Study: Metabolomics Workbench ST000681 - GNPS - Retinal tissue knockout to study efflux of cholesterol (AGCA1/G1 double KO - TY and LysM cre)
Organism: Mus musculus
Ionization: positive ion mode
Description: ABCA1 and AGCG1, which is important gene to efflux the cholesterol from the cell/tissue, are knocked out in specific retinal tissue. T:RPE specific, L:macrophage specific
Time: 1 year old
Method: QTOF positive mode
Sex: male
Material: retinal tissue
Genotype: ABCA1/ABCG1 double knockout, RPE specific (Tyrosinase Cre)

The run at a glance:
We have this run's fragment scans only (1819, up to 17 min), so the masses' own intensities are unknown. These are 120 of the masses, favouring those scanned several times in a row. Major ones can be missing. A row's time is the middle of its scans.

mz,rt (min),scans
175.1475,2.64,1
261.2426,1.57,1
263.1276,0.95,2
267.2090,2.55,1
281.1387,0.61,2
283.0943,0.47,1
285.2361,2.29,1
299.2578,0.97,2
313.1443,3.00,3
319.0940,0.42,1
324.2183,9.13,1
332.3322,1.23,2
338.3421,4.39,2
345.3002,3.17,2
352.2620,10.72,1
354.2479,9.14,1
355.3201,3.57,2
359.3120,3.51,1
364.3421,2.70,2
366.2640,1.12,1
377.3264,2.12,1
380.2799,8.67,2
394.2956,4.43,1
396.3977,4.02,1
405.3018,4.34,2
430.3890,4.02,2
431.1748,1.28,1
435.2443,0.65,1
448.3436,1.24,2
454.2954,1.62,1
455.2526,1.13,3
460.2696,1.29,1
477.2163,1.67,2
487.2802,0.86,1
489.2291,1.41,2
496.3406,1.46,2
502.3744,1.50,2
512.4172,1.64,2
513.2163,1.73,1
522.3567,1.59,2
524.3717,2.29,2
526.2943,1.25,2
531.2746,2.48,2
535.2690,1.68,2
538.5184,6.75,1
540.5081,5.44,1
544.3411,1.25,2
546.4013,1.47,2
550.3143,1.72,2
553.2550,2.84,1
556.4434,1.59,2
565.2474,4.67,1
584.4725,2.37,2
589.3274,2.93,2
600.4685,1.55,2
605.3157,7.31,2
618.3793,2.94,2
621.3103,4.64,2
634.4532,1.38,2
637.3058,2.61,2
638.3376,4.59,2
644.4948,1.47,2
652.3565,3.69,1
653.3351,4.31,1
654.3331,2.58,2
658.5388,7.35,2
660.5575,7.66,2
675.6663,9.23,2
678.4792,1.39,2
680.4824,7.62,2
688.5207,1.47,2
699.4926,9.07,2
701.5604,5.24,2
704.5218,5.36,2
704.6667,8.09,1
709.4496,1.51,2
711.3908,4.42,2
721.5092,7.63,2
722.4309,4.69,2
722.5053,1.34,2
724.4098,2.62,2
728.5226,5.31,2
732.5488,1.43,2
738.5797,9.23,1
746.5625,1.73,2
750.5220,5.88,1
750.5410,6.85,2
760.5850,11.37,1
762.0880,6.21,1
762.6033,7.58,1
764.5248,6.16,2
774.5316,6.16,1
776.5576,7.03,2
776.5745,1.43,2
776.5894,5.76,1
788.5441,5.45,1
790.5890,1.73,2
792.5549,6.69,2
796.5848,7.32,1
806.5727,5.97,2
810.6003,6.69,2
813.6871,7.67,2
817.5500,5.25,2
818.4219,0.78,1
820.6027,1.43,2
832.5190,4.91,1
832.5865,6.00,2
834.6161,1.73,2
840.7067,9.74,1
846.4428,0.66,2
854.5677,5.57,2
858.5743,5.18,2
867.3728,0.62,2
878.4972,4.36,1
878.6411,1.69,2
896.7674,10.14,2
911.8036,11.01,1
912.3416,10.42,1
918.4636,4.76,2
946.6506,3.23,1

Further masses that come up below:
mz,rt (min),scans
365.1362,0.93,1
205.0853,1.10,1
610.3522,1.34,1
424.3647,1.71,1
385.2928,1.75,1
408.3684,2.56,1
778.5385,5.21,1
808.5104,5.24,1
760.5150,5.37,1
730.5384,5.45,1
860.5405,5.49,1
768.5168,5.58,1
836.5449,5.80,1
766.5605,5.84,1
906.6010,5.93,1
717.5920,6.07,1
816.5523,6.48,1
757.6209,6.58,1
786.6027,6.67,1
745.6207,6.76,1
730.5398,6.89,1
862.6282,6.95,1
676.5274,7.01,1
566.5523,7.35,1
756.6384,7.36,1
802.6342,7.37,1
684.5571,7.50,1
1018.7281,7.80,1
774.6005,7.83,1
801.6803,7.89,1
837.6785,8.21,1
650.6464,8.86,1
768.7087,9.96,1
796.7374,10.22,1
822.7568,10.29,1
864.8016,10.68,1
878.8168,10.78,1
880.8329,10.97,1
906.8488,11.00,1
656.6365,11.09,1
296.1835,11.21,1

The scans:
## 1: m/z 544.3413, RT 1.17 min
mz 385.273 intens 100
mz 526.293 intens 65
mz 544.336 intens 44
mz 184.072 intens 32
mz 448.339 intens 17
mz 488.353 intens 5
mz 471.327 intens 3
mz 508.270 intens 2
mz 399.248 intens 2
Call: Likely the lipid LPC 20:4 (C28H50NO7P, [M+H]+). Confidence 0.71.
Peak assignments: 184.072: C5H15NO4P+; 488.353: C26H51NO5P+ (loss of C2O2); 544.336: C28H51NO7P+ precursor

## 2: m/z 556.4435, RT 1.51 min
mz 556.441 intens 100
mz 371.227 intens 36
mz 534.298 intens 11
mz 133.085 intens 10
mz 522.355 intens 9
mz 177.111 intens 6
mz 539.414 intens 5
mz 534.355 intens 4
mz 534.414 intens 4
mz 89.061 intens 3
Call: [M+NH4]+ of C28H58O9; a weak lead is Octaethylene glycol monododecyl ether, CCCCCCCCCCCCOCCOCCOCCOCCOCCOCCOCCOCCO or something close to it. Confidence 0.68. Class: Organooxygen compounds.
Peak assignments: 89.061: C4H9O2+; 133.085: C6H13O3+; 177.111: C8H17O4+; 371.227: C16H35O9+; 539.414: C28H59O9+ (loss of NH3); 556.441: C28H62NO9+ precursor

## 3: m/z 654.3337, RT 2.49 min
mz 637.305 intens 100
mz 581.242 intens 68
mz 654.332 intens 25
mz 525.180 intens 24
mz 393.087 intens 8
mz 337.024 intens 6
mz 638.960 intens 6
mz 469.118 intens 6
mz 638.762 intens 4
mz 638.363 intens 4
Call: [M+NH4]+ of C33H50O8P2; best candidate, uncertain: CC(C)(C)c1ccc(OP2(=O)OCC3(CO2)COP(=O)(Oc2ccc(C(C)(C)C)cc2C(C)(C)C)OC3)c(C(C)(C)C)c1. Confidence 0.53.
Peak assignments: 393.087: C15H23O8P2+; 469.118: C21H27O8P2+; 525.180: C25H35O8P2+; 581.242: C29H43O8P2+ (loss of C4H11N); 637.305: C33H51O8P2+ (loss of NH3); 654.332: C33H54NO8P2+ precursor
Possible structures for C33H50O8P2 [M+NH4]+ (probability): CC(C)(C)c1ccc(OP2(=O)OCC3(CO2)COP(=O)(Oc2ccc(C(C)(C)C)cc2C(C)(C)C)OC3)c(C(C)(C)C)c1, p=0.53; something else, p=0.47

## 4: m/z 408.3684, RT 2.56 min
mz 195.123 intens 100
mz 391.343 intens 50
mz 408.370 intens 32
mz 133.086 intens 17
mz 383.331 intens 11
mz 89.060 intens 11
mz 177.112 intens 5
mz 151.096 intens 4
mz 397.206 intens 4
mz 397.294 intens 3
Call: [M+NH4]+ of C22H46O5; a weak lead is 2-[2-[2-(2-tetradecoxyethoxy)ethoxy]ethoxy]ethanol, CCCCCCCCCCCCCCOCCOCCOCCOCCO or something close to it. Confidence 0.51. Class: Organooxygen compounds.
Peak assignments: 195.123: C8H19O5+; 391.343: C22H47O5+ (loss of NH3); 408.370: C22H50NO5+ precursor

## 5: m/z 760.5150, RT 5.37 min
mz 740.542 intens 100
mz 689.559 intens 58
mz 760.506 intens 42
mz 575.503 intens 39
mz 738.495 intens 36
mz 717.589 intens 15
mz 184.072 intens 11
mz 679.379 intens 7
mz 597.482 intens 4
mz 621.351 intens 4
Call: Lipid: PS 34:2 (C40H74NO10P, [M+H]+).
Peak assignments: 575.503: C37H67O4+; 760.506: C40H75NO10P+ precursor

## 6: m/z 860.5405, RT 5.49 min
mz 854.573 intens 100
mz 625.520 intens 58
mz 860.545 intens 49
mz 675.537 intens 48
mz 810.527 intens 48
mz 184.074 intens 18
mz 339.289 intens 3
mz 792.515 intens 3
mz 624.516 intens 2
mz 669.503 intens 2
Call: [M+H]+ of PS 42:8, C48H78NO10P (rule-based lipid annotation).
Peak assignments: 810.527: C44H77NO10P+ (loss of C4H2); 860.545: C48H79NO10P+ precursor

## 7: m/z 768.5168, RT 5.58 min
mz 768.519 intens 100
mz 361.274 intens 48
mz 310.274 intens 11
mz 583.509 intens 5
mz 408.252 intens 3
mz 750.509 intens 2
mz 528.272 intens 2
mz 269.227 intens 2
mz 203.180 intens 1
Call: A weak lead: PS O-36:5, C42H74NO9P, [M+H]+. Confidence 0.55.
Peak assignments: 310.274: C19H36NO2+; 361.274: C23H37O3+; 583.509: C39H67O3+; 750.509: C42H73NO8P+ (loss of H2O); 768.519: C42H75NO9P+ precursor

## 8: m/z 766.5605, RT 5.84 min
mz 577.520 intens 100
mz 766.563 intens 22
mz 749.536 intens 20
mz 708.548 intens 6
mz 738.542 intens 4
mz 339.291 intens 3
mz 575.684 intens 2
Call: Level 3: PG 34:1 | C40H77O10P | [M+NH4]+.
Peak assignments: 577.520: C37H69O4+; 708.548: C38H79NO8P+ (loss of C2H2O2); 749.536: C40H78O10P+ (loss of NH3); 766.563: C40H81NO10P+ precursor

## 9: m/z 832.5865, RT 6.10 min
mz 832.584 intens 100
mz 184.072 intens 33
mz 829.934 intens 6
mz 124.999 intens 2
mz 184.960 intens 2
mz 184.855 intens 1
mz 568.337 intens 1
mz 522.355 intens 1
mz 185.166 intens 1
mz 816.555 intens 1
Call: Fragments are those of a phosphatidylcholine. Mass fits PC 40:7, C48H82NO8P, as [M+H]+.
Peak assignments: 124.999: C2H6O4P+; 832.584: C48H83NO8P+ precursor

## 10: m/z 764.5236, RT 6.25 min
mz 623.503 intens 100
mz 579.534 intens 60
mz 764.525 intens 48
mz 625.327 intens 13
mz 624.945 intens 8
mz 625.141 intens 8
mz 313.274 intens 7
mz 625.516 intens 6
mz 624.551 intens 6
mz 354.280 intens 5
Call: [M+H]+ of PE 38:6, C43H74NO8P (rule-based lipid annotation). Sum composition; the individual chains are not resolved.
Peak assignments: 313.274: C19H37O3+; 354.280: C24H36NO+; 579.534: C37H71O4+; 623.503: C41H67O4+; 625.516: C41H69O4+; 764.525: C43H75NO8P+ precursor

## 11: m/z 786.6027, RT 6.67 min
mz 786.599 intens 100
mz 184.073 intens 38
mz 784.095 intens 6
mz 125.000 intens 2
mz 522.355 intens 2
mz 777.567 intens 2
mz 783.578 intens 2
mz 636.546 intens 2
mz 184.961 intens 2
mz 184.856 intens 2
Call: [M+H]+ of PC 36:2, C44H84NO8P (rule-based lipid annotation).
Peak assignments: 125.000: C2H6O4P+; 184.073: C5H15NO4P+; 522.355: C26H53NO7P+; 636.546: C39H75NO3P+; 786.599: C44H85NO8P+ precursor

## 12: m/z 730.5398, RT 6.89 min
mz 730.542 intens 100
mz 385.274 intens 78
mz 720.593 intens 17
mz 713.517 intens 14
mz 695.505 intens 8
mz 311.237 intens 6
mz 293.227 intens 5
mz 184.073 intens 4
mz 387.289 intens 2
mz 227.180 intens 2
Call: Fragments are those of a diacylglycerol. Mass fits DG 22:6_22:6, C47H68O5, as [M+NH4]+.
Peak assignments: 293.227: C22H29+; 311.237: C22H31O+; 385.274: C25H37O3+; 695.505: C47H67O4+ (loss of H2O + NH3); 713.517: C47H69O5+ (loss of NH3); 730.542: C47H72NO5+ precursor

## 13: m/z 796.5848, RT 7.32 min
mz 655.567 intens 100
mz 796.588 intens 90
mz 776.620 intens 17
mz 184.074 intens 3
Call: Lipid: PE 40:4 (C45H82NO8P, [M+H]+). Sum composition; the individual chains are not resolved.
Peak assignments: 655.567: C43H75O4+; 796.588: C45H83NO8P+ precursor

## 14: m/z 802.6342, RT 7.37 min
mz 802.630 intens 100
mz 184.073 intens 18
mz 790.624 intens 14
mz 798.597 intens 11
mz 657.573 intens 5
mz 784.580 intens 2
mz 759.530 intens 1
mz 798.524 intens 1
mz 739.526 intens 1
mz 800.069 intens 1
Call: phosphatidylcholine; PC 37:1; C45H88NO8P; [M+H]+. Sum composition; the individual chains are not resolved.
Peak assignments: 184.073: C5H15NO4P+; 802.630: C45H89NO8P+ precursor

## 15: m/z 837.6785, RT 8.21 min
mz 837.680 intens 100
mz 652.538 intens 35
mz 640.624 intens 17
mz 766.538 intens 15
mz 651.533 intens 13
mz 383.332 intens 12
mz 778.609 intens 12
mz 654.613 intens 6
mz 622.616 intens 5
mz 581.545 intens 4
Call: Likely the lipid SM 42:1;O2 (C47H95N2O6P, [M+Na]+). This scan alone may not settle the call. Confidence 0.76.
Peak assignments: 383.332: C27H43O+; 622.616: C40H80NO3+; 778.609: C44H86NNaO6P+ (loss of C3H9N); 837.680: C47H95N2NaO6P+ precursor

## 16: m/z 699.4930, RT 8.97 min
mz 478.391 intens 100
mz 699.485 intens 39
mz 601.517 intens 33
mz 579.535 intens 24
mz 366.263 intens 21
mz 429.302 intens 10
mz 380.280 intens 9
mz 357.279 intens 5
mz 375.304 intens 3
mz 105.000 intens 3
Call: A weak lead: PA 34:0, C37H73O8P, [M+Na]+. Another ion of the same compound would help confirm this. Confidence 0.56.
Peak assignments: 579.535: C35H72NaO4+; 601.517: C37H70NaO4+ (loss of H3PO4)

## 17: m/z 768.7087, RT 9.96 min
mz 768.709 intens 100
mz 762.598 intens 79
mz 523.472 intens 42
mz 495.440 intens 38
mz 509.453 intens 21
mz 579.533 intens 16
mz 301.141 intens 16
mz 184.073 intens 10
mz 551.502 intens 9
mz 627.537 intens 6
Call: Level 3: TG 44:0 | C47H90O6 | [M+NH4]+.
Peak assignments: 495.440: C31H59O4+; 509.453: C32H61O4+; 523.472: C33H63O4+; 551.502: C35H67O4+; 579.533: C37H71O4+; 768.709: C47H94NO6+ precursor

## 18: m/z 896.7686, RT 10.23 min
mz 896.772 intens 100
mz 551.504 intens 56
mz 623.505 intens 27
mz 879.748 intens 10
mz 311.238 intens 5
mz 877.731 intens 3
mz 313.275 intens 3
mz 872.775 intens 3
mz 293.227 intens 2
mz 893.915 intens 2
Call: Level 3: TG 54:6 | C57H98O6 | [M+NH4]+.
Peak assignments: 293.227: C22H29+; 311.238: C22H31O+; 313.275: C19H37O3+; 551.504: C35H67O4+; 623.505: C41H67O4+; 879.748: C57H99O6+ (loss of NH3); 896.772: C57H102NO6+ precursor

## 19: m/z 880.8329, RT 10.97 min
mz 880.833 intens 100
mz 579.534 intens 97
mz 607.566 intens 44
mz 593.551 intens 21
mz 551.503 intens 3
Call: Level 3: TG 52:0 | C55H106O6 | [M+NH4]+.
Peak assignments: 579.534: C37H71O4+; 593.551: C38H73O4+; 607.566: C39H75O4+; 880.833: C55H110NO6+ precursor

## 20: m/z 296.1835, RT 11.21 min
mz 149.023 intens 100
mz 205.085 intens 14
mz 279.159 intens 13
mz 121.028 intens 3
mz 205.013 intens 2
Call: Likely Dibutyl phthalate, CCCCOC(=O)c1ccccc1C(=O)OCCCC or a close isomer (C16H22O4, [M+NH4]+). Confidence 0.90. Class: Benzene and substituted derivatives.
Peak assignments: 149.023: C8H5O3+; 279.159: C16H23O4+ (loss of NH3)
Possible structures for C16H22O4 [M+NH4]+ (probability): Dibutyl phthalate, CCCCOC(=O)c1ccccc1C(=O)OCCCC, p=0.45; Diisobutyl phthalate, CC(C)COC(=O)c1ccccc1C(=O)OCC(C)C, p=0.03; something else, p=0.52

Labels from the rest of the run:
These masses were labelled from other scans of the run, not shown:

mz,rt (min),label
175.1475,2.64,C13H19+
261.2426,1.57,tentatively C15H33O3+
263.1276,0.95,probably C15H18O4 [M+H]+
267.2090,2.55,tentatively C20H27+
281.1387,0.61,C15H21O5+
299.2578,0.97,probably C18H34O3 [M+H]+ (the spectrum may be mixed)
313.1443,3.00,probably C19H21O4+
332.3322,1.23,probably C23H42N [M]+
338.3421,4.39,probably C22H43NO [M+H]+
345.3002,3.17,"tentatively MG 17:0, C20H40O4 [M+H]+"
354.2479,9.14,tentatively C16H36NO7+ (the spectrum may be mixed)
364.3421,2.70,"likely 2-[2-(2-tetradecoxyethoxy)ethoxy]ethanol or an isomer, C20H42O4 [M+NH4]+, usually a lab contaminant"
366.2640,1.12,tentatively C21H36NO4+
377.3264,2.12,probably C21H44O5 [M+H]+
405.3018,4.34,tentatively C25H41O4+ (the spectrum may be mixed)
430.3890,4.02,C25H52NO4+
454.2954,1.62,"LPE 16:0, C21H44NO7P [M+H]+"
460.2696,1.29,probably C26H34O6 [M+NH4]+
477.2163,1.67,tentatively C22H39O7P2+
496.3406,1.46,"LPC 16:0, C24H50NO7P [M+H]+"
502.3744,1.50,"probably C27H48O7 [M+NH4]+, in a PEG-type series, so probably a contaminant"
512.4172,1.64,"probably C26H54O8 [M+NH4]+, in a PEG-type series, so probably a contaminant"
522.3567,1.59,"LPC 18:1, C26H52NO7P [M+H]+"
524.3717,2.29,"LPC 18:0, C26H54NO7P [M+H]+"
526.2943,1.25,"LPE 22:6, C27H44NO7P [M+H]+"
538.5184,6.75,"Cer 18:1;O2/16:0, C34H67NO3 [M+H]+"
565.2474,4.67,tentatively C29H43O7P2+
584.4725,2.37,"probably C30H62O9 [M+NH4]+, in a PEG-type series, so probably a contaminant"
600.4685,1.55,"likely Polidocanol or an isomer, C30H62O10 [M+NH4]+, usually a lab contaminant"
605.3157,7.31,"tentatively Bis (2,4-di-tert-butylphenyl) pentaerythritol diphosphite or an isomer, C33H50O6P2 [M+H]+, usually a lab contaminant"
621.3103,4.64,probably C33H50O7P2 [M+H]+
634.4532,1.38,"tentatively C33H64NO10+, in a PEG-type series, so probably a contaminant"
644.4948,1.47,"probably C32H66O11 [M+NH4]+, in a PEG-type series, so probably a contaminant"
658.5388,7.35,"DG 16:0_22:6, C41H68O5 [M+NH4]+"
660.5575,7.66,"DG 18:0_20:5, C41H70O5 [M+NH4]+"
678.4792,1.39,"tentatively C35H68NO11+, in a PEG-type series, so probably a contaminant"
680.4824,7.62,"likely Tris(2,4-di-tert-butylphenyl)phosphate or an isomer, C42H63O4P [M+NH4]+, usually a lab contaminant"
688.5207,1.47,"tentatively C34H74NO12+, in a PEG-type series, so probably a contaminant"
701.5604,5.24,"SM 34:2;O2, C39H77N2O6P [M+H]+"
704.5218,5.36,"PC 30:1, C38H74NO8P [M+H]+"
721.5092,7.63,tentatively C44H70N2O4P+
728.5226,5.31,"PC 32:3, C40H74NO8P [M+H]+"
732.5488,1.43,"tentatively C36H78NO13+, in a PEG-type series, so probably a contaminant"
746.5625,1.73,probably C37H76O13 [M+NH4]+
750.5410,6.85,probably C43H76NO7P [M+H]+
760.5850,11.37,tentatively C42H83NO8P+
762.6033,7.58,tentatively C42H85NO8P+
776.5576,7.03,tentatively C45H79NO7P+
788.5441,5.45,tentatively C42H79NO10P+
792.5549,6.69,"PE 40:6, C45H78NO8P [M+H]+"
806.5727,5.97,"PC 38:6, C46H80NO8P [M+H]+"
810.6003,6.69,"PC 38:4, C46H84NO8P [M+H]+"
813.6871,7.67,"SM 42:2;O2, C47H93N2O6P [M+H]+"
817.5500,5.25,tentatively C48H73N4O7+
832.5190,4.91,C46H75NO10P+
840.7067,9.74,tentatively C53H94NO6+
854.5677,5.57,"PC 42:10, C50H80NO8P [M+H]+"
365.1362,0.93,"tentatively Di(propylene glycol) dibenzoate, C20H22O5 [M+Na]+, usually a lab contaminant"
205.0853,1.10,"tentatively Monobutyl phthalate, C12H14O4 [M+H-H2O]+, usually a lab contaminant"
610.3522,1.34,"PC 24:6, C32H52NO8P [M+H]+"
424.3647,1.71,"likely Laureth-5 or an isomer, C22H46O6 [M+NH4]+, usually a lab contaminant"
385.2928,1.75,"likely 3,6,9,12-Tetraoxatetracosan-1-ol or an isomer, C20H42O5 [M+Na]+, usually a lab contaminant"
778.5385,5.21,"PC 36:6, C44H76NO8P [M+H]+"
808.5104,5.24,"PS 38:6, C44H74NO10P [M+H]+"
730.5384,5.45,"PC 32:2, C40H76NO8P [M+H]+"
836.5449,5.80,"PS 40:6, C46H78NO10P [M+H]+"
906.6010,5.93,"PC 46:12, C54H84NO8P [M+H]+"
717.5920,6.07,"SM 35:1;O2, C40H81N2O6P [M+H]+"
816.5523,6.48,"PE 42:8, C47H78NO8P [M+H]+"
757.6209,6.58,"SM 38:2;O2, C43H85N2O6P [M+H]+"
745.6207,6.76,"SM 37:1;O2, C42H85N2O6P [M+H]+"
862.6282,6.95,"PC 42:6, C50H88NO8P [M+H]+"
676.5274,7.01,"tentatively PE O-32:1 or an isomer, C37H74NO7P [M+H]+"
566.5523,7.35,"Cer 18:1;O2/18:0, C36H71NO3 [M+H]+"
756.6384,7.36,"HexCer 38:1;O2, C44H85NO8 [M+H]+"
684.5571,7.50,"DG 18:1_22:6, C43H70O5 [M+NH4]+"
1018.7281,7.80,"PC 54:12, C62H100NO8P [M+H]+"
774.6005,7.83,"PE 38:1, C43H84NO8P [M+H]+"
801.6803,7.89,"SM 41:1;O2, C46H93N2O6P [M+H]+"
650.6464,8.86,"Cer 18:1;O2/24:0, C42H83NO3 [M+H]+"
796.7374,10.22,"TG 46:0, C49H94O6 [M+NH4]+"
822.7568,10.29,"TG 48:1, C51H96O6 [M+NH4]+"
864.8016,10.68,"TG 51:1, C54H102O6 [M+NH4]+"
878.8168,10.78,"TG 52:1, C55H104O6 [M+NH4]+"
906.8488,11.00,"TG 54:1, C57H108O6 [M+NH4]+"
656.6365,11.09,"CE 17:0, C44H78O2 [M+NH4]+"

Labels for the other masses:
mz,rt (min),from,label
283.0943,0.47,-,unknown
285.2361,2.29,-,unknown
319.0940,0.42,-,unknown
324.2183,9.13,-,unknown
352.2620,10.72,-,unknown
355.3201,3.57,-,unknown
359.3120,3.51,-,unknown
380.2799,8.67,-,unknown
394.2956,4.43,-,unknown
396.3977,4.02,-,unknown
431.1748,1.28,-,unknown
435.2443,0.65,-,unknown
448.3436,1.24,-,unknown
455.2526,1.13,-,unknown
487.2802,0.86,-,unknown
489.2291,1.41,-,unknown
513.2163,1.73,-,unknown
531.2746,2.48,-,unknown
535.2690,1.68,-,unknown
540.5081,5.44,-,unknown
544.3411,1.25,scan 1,"likely LPC 20:4, C28H50NO7P [M+H]+"
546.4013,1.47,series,"probably a PEG-type polymer or detergent, one of a series 44.026 Da apart in neutral mass"
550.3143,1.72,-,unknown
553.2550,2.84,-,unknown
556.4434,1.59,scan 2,"tentatively Octaethylene glycol monododecyl ether or an isomer, C28H58O9 [M+NH4]+, usually a lab contaminant"
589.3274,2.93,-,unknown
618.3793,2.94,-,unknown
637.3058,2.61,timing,"probably [M+H]+ of the molecule that gives 654.3331 (C33H50O8P2), usually a lab contaminant"
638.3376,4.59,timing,probably [M+NH4]+ of the molecule that gives 621.3103 (C33H50O7P2)
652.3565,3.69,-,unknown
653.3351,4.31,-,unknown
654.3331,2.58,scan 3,"tentatively CC(C)(C)c1ccc(OP2(=O)OCC3(CO2)COP(=O)(Oc2ccc(C(C)(C)C)cc2C(C)(C)C)OC3)c(C(C)(C)C)c1, C33H50O8P2 [M+NH4]+, usually a lab contaminant"
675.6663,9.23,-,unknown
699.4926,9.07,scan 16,"tentatively PA 34:0, C37H73O8P [M+Na]+"
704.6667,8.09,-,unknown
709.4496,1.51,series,"probably a PEG-type polymer or detergent, one of a series 44.026 Da apart in neutral mass"
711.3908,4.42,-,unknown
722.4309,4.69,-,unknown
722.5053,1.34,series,"probably a PEG-type polymer or detergent, one of a series 44.026 Da apart in neutral mass"
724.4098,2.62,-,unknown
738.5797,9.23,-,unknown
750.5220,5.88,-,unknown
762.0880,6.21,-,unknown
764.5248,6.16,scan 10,"PE 38:6, C43H74NO8P [M+H]+"
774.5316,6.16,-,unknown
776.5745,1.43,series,"probably a PEG-type polymer or detergent, one of a series 44.026 Da apart in neutral mass"
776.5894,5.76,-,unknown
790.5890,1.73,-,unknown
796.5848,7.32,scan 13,"PE 40:4, C45H82NO8P [M+H]+"
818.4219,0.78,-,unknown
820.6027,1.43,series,"probably a PEG-type polymer or detergent, one of a series 44.026 Da apart in neutral mass"
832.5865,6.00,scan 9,"PC 40:7, C48H82NO8P [M+H]+"
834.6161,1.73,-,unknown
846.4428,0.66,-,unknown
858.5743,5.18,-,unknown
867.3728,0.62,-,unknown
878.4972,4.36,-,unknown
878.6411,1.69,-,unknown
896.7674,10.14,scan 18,"TG 54:6, C57H98O6 [M+NH4]+"
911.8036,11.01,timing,probably [M+Na]+ of the molecule that gives 906.8488 (TG 54:1)
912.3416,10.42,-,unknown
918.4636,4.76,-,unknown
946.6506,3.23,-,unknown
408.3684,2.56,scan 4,"tentatively 2-[2-[2-(2-tetradecoxyethoxy)ethoxy]ethoxy]ethanol or an isomer, C22H46O5 [M+NH4]+, usually a lab contaminant"
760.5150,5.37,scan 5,"PS 34:2, C40H74NO10P [M+H]+"
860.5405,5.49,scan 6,"PS 42:8, C48H78NO10P [M+H]+"
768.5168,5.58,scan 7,"tentatively PS O-36:5, C42H74NO9P [M+H]+"
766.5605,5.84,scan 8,"PG 34:1 or its isomer BMP, C40H77O10P [M+NH4]+"
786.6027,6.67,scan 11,"PC 36:2, C44H84NO8P [M+H]+"
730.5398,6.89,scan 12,"DG 22:6_22:6, C47H68O5 [M+NH4]+"
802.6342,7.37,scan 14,"PC 37:1, C45H88NO8P [M+H]+"
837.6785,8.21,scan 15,"likely SM 42:1;O2, C47H95N2O6P [M+Na]+"
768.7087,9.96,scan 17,"TG 44:0, C47H90O6 [M+NH4]+"
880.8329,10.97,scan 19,"TG 52:0, C55H106O6 [M+NH4]+"
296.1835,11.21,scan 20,"likely Dibutyl phthalate or an isomer, C16H22O4 [M+NH4]+, usually a lab contaminant"

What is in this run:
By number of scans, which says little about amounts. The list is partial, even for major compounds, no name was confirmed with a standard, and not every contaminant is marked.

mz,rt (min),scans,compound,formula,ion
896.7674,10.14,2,TG 54:6,C57H98O6,[M+NH4]+
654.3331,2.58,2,"tentatively CC(C)(C)c1ccc(OP2(=O)OCC3(CO2)COP(=O)(Oc2ccc(C(C)(C)C)cc2C(C)(C)C)OC3)c(C(C)(C)C)c1, usually a lab contaminant",C33H50O8P2,[M+NH4]+
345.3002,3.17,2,tentatively MG 17:0,C20H40O4,[M+H]+
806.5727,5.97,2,PC 38:6,C46H80NO8P,[M+H]+
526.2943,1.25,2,LPE 22:6,C27H44NO7P,[M+H]+
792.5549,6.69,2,PE 40:6,C45H78NO8P,[M+H]+
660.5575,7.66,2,DG 18:0_20:5,C41H70O5,[M+NH4]+
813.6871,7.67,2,SM 42:2;O2,C47H93N2O6P,[M+H]+
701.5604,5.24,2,SM 34:2;O2,C39H77N2O6P,[M+H]+
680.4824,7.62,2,"likely Tris(2,4-di-tert-butylphenyl)phosphate or an isomer, usually a lab contaminant",C42H63O4P,[M+NH4]+
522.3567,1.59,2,LPC 18:1,C26H52NO7P,[M+H]+
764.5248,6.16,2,PE 38:6,C43H74NO8P,[M+H]+
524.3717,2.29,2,LPC 18:0,C26H54NO7P,[M+H]+
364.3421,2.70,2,"likely 2-[2-(2-tetradecoxyethoxy)ethoxy]ethanol or an isomer, usually a lab contaminant",C20H42O4,[M+NH4]+
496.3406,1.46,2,LPC 16:0,C24H50NO7P,[M+H]+
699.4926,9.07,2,tentatively PA 34:0,C37H73O8P,[M+Na]+
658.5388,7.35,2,DG 16:0_22:6,C41H68O5,[M+NH4]+
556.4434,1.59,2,"tentatively Octaethylene glycol monododecyl ether or an isomer, usually a lab contaminant",C28H58O9,[M+NH4]+
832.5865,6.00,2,PC 40:7,C48H82NO8P,[M+H]+
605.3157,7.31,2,"tentatively Bis (2,4-di-tert-butylphenyl) pentaerythritol diphosphite or an isomer, usually a lab contaminant",C33H50O6P2,[M+H]+
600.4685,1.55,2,"likely Polidocanol or an isomer, usually a lab contaminant",C30H62O10,[M+NH4]+
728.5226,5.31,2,PC 32:3,C40H74NO8P,[M+H]+
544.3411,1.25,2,likely LPC 20:4,C28H50NO7P,[M+H]+
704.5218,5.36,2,PC 30:1,C38H74NO8P,[M+H]+
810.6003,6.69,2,PC 38:4,C46H84NO8P,[M+H]+
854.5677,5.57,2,PC 42:10,C50H80NO8P,[M+H]+
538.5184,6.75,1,Cer 18:1;O2/16:0,C34H67NO3,[M+H]+
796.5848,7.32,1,PE 40:4,C45H82NO8P,[M+H]+
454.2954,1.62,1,LPE 16:0,C21H44NO7P,[M+H]+
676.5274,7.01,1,tentatively PE O-32:1 or an isomer,C37H74NO7P,[M+H]+
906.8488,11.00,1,TG 54:1,C57H108O6,[M+NH4]+
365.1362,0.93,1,"tentatively Di(propylene glycol) dibenzoate, usually a lab contaminant",C20H22O5,[M+Na]+
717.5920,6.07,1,SM 35:1;O2,C40H81N2O6P,[M+H]+
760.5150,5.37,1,PS 34:2,C40H74NO10P,[M+H]+
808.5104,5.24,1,PS 38:6,C44H74NO10P,[M+H]+
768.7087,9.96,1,TG 44:0,C47H90O6,[M+NH4]+
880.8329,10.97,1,TG 52:0,C55H106O6,[M+NH4]+
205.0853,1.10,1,"tentatively Monobutyl phthalate, usually a lab contaminant",C12H14O4,[M+H-H2O]+
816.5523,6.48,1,PE 42:8,C47H78NO8P,[M+H]+
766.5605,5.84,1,PG 34:1 or its isomer BMP,C40H77O10P,[M+NH4]+
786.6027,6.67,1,PC 36:2,C44H84NO8P,[M+H]+
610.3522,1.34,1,PC 24:6,C32H52NO8P,[M+H]+
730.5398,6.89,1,DG 22:6_22:6,C47H68O5,[M+NH4]+
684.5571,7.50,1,DG 18:1_22:6,C43H70O5,[M+NH4]+
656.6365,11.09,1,CE 17:0,C44H78O2,[M+NH4]+
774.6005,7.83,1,PE 38:1,C43H84NO8P,[M+H]+
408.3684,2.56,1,"tentatively 2-[2-[2-(2-tetradecoxyethoxy)ethoxy]ethoxy]ethanol or an isomer, usually a lab contaminant",C22H46O5,[M+NH4]+
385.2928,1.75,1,"likely 3,6,9,12-Tetraoxatetracosan-1-ol or an isomer, usually a lab contaminant",C20H42O5,[M+Na]+
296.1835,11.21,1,"likely Dibutyl phthalate or an isomer, usually a lab contaminant",C16H22O4,[M+NH4]+
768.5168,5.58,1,tentatively PS O-36:5,C42H74NO9P,[M+H]+
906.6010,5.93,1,PC 46:12,C54H84NO8P,[M+H]+
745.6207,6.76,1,SM 37:1;O2,C42H85N2O6P,[M+H]+
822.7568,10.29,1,TG 48:1,C51H96O6,[M+NH4]+
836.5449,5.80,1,PS 40:6,C46H78NO10P,[M+H]+
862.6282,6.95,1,PC 42:6,C50H88NO8P,[M+H]+
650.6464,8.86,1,Cer 18:1;O2/24:0,C42H83NO3,[M+H]+
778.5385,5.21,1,PC 36:6,C44H76NO8P,[M+H]+
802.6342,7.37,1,PC 37:1,C45H88NO8P,[M+H]+
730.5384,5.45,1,PC 32:2,C40H76NO8P,[M+H]+
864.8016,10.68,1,TG 51:1,C54H102O6,[M+NH4]+
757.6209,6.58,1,SM 38:2;O2,C43H85N2O6P,[M+H]+
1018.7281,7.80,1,PC 54:12,C62H100NO8P,[M+H]+
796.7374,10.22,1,TG 46:0,C49H94O6,[M+NH4]+
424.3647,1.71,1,"likely Laureth-5 or an isomer, usually a lab contaminant",C22H46O6,[M+NH4]+
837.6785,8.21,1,likely SM 42:1;O2,C47H95N2O6P,[M+Na]+
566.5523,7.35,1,Cer 18:1;O2/18:0,C36H71NO3,[M+H]+
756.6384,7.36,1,HexCer 38:1;O2,C44H85NO8,[M+H]+
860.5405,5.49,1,PS 42:8,C48H78NO10P,[M+H]+
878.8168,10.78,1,TG 52:1,C55H104O6,[M+NH4]+
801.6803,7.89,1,SM 41:1;O2,C46H93N2O6P,[M+H]+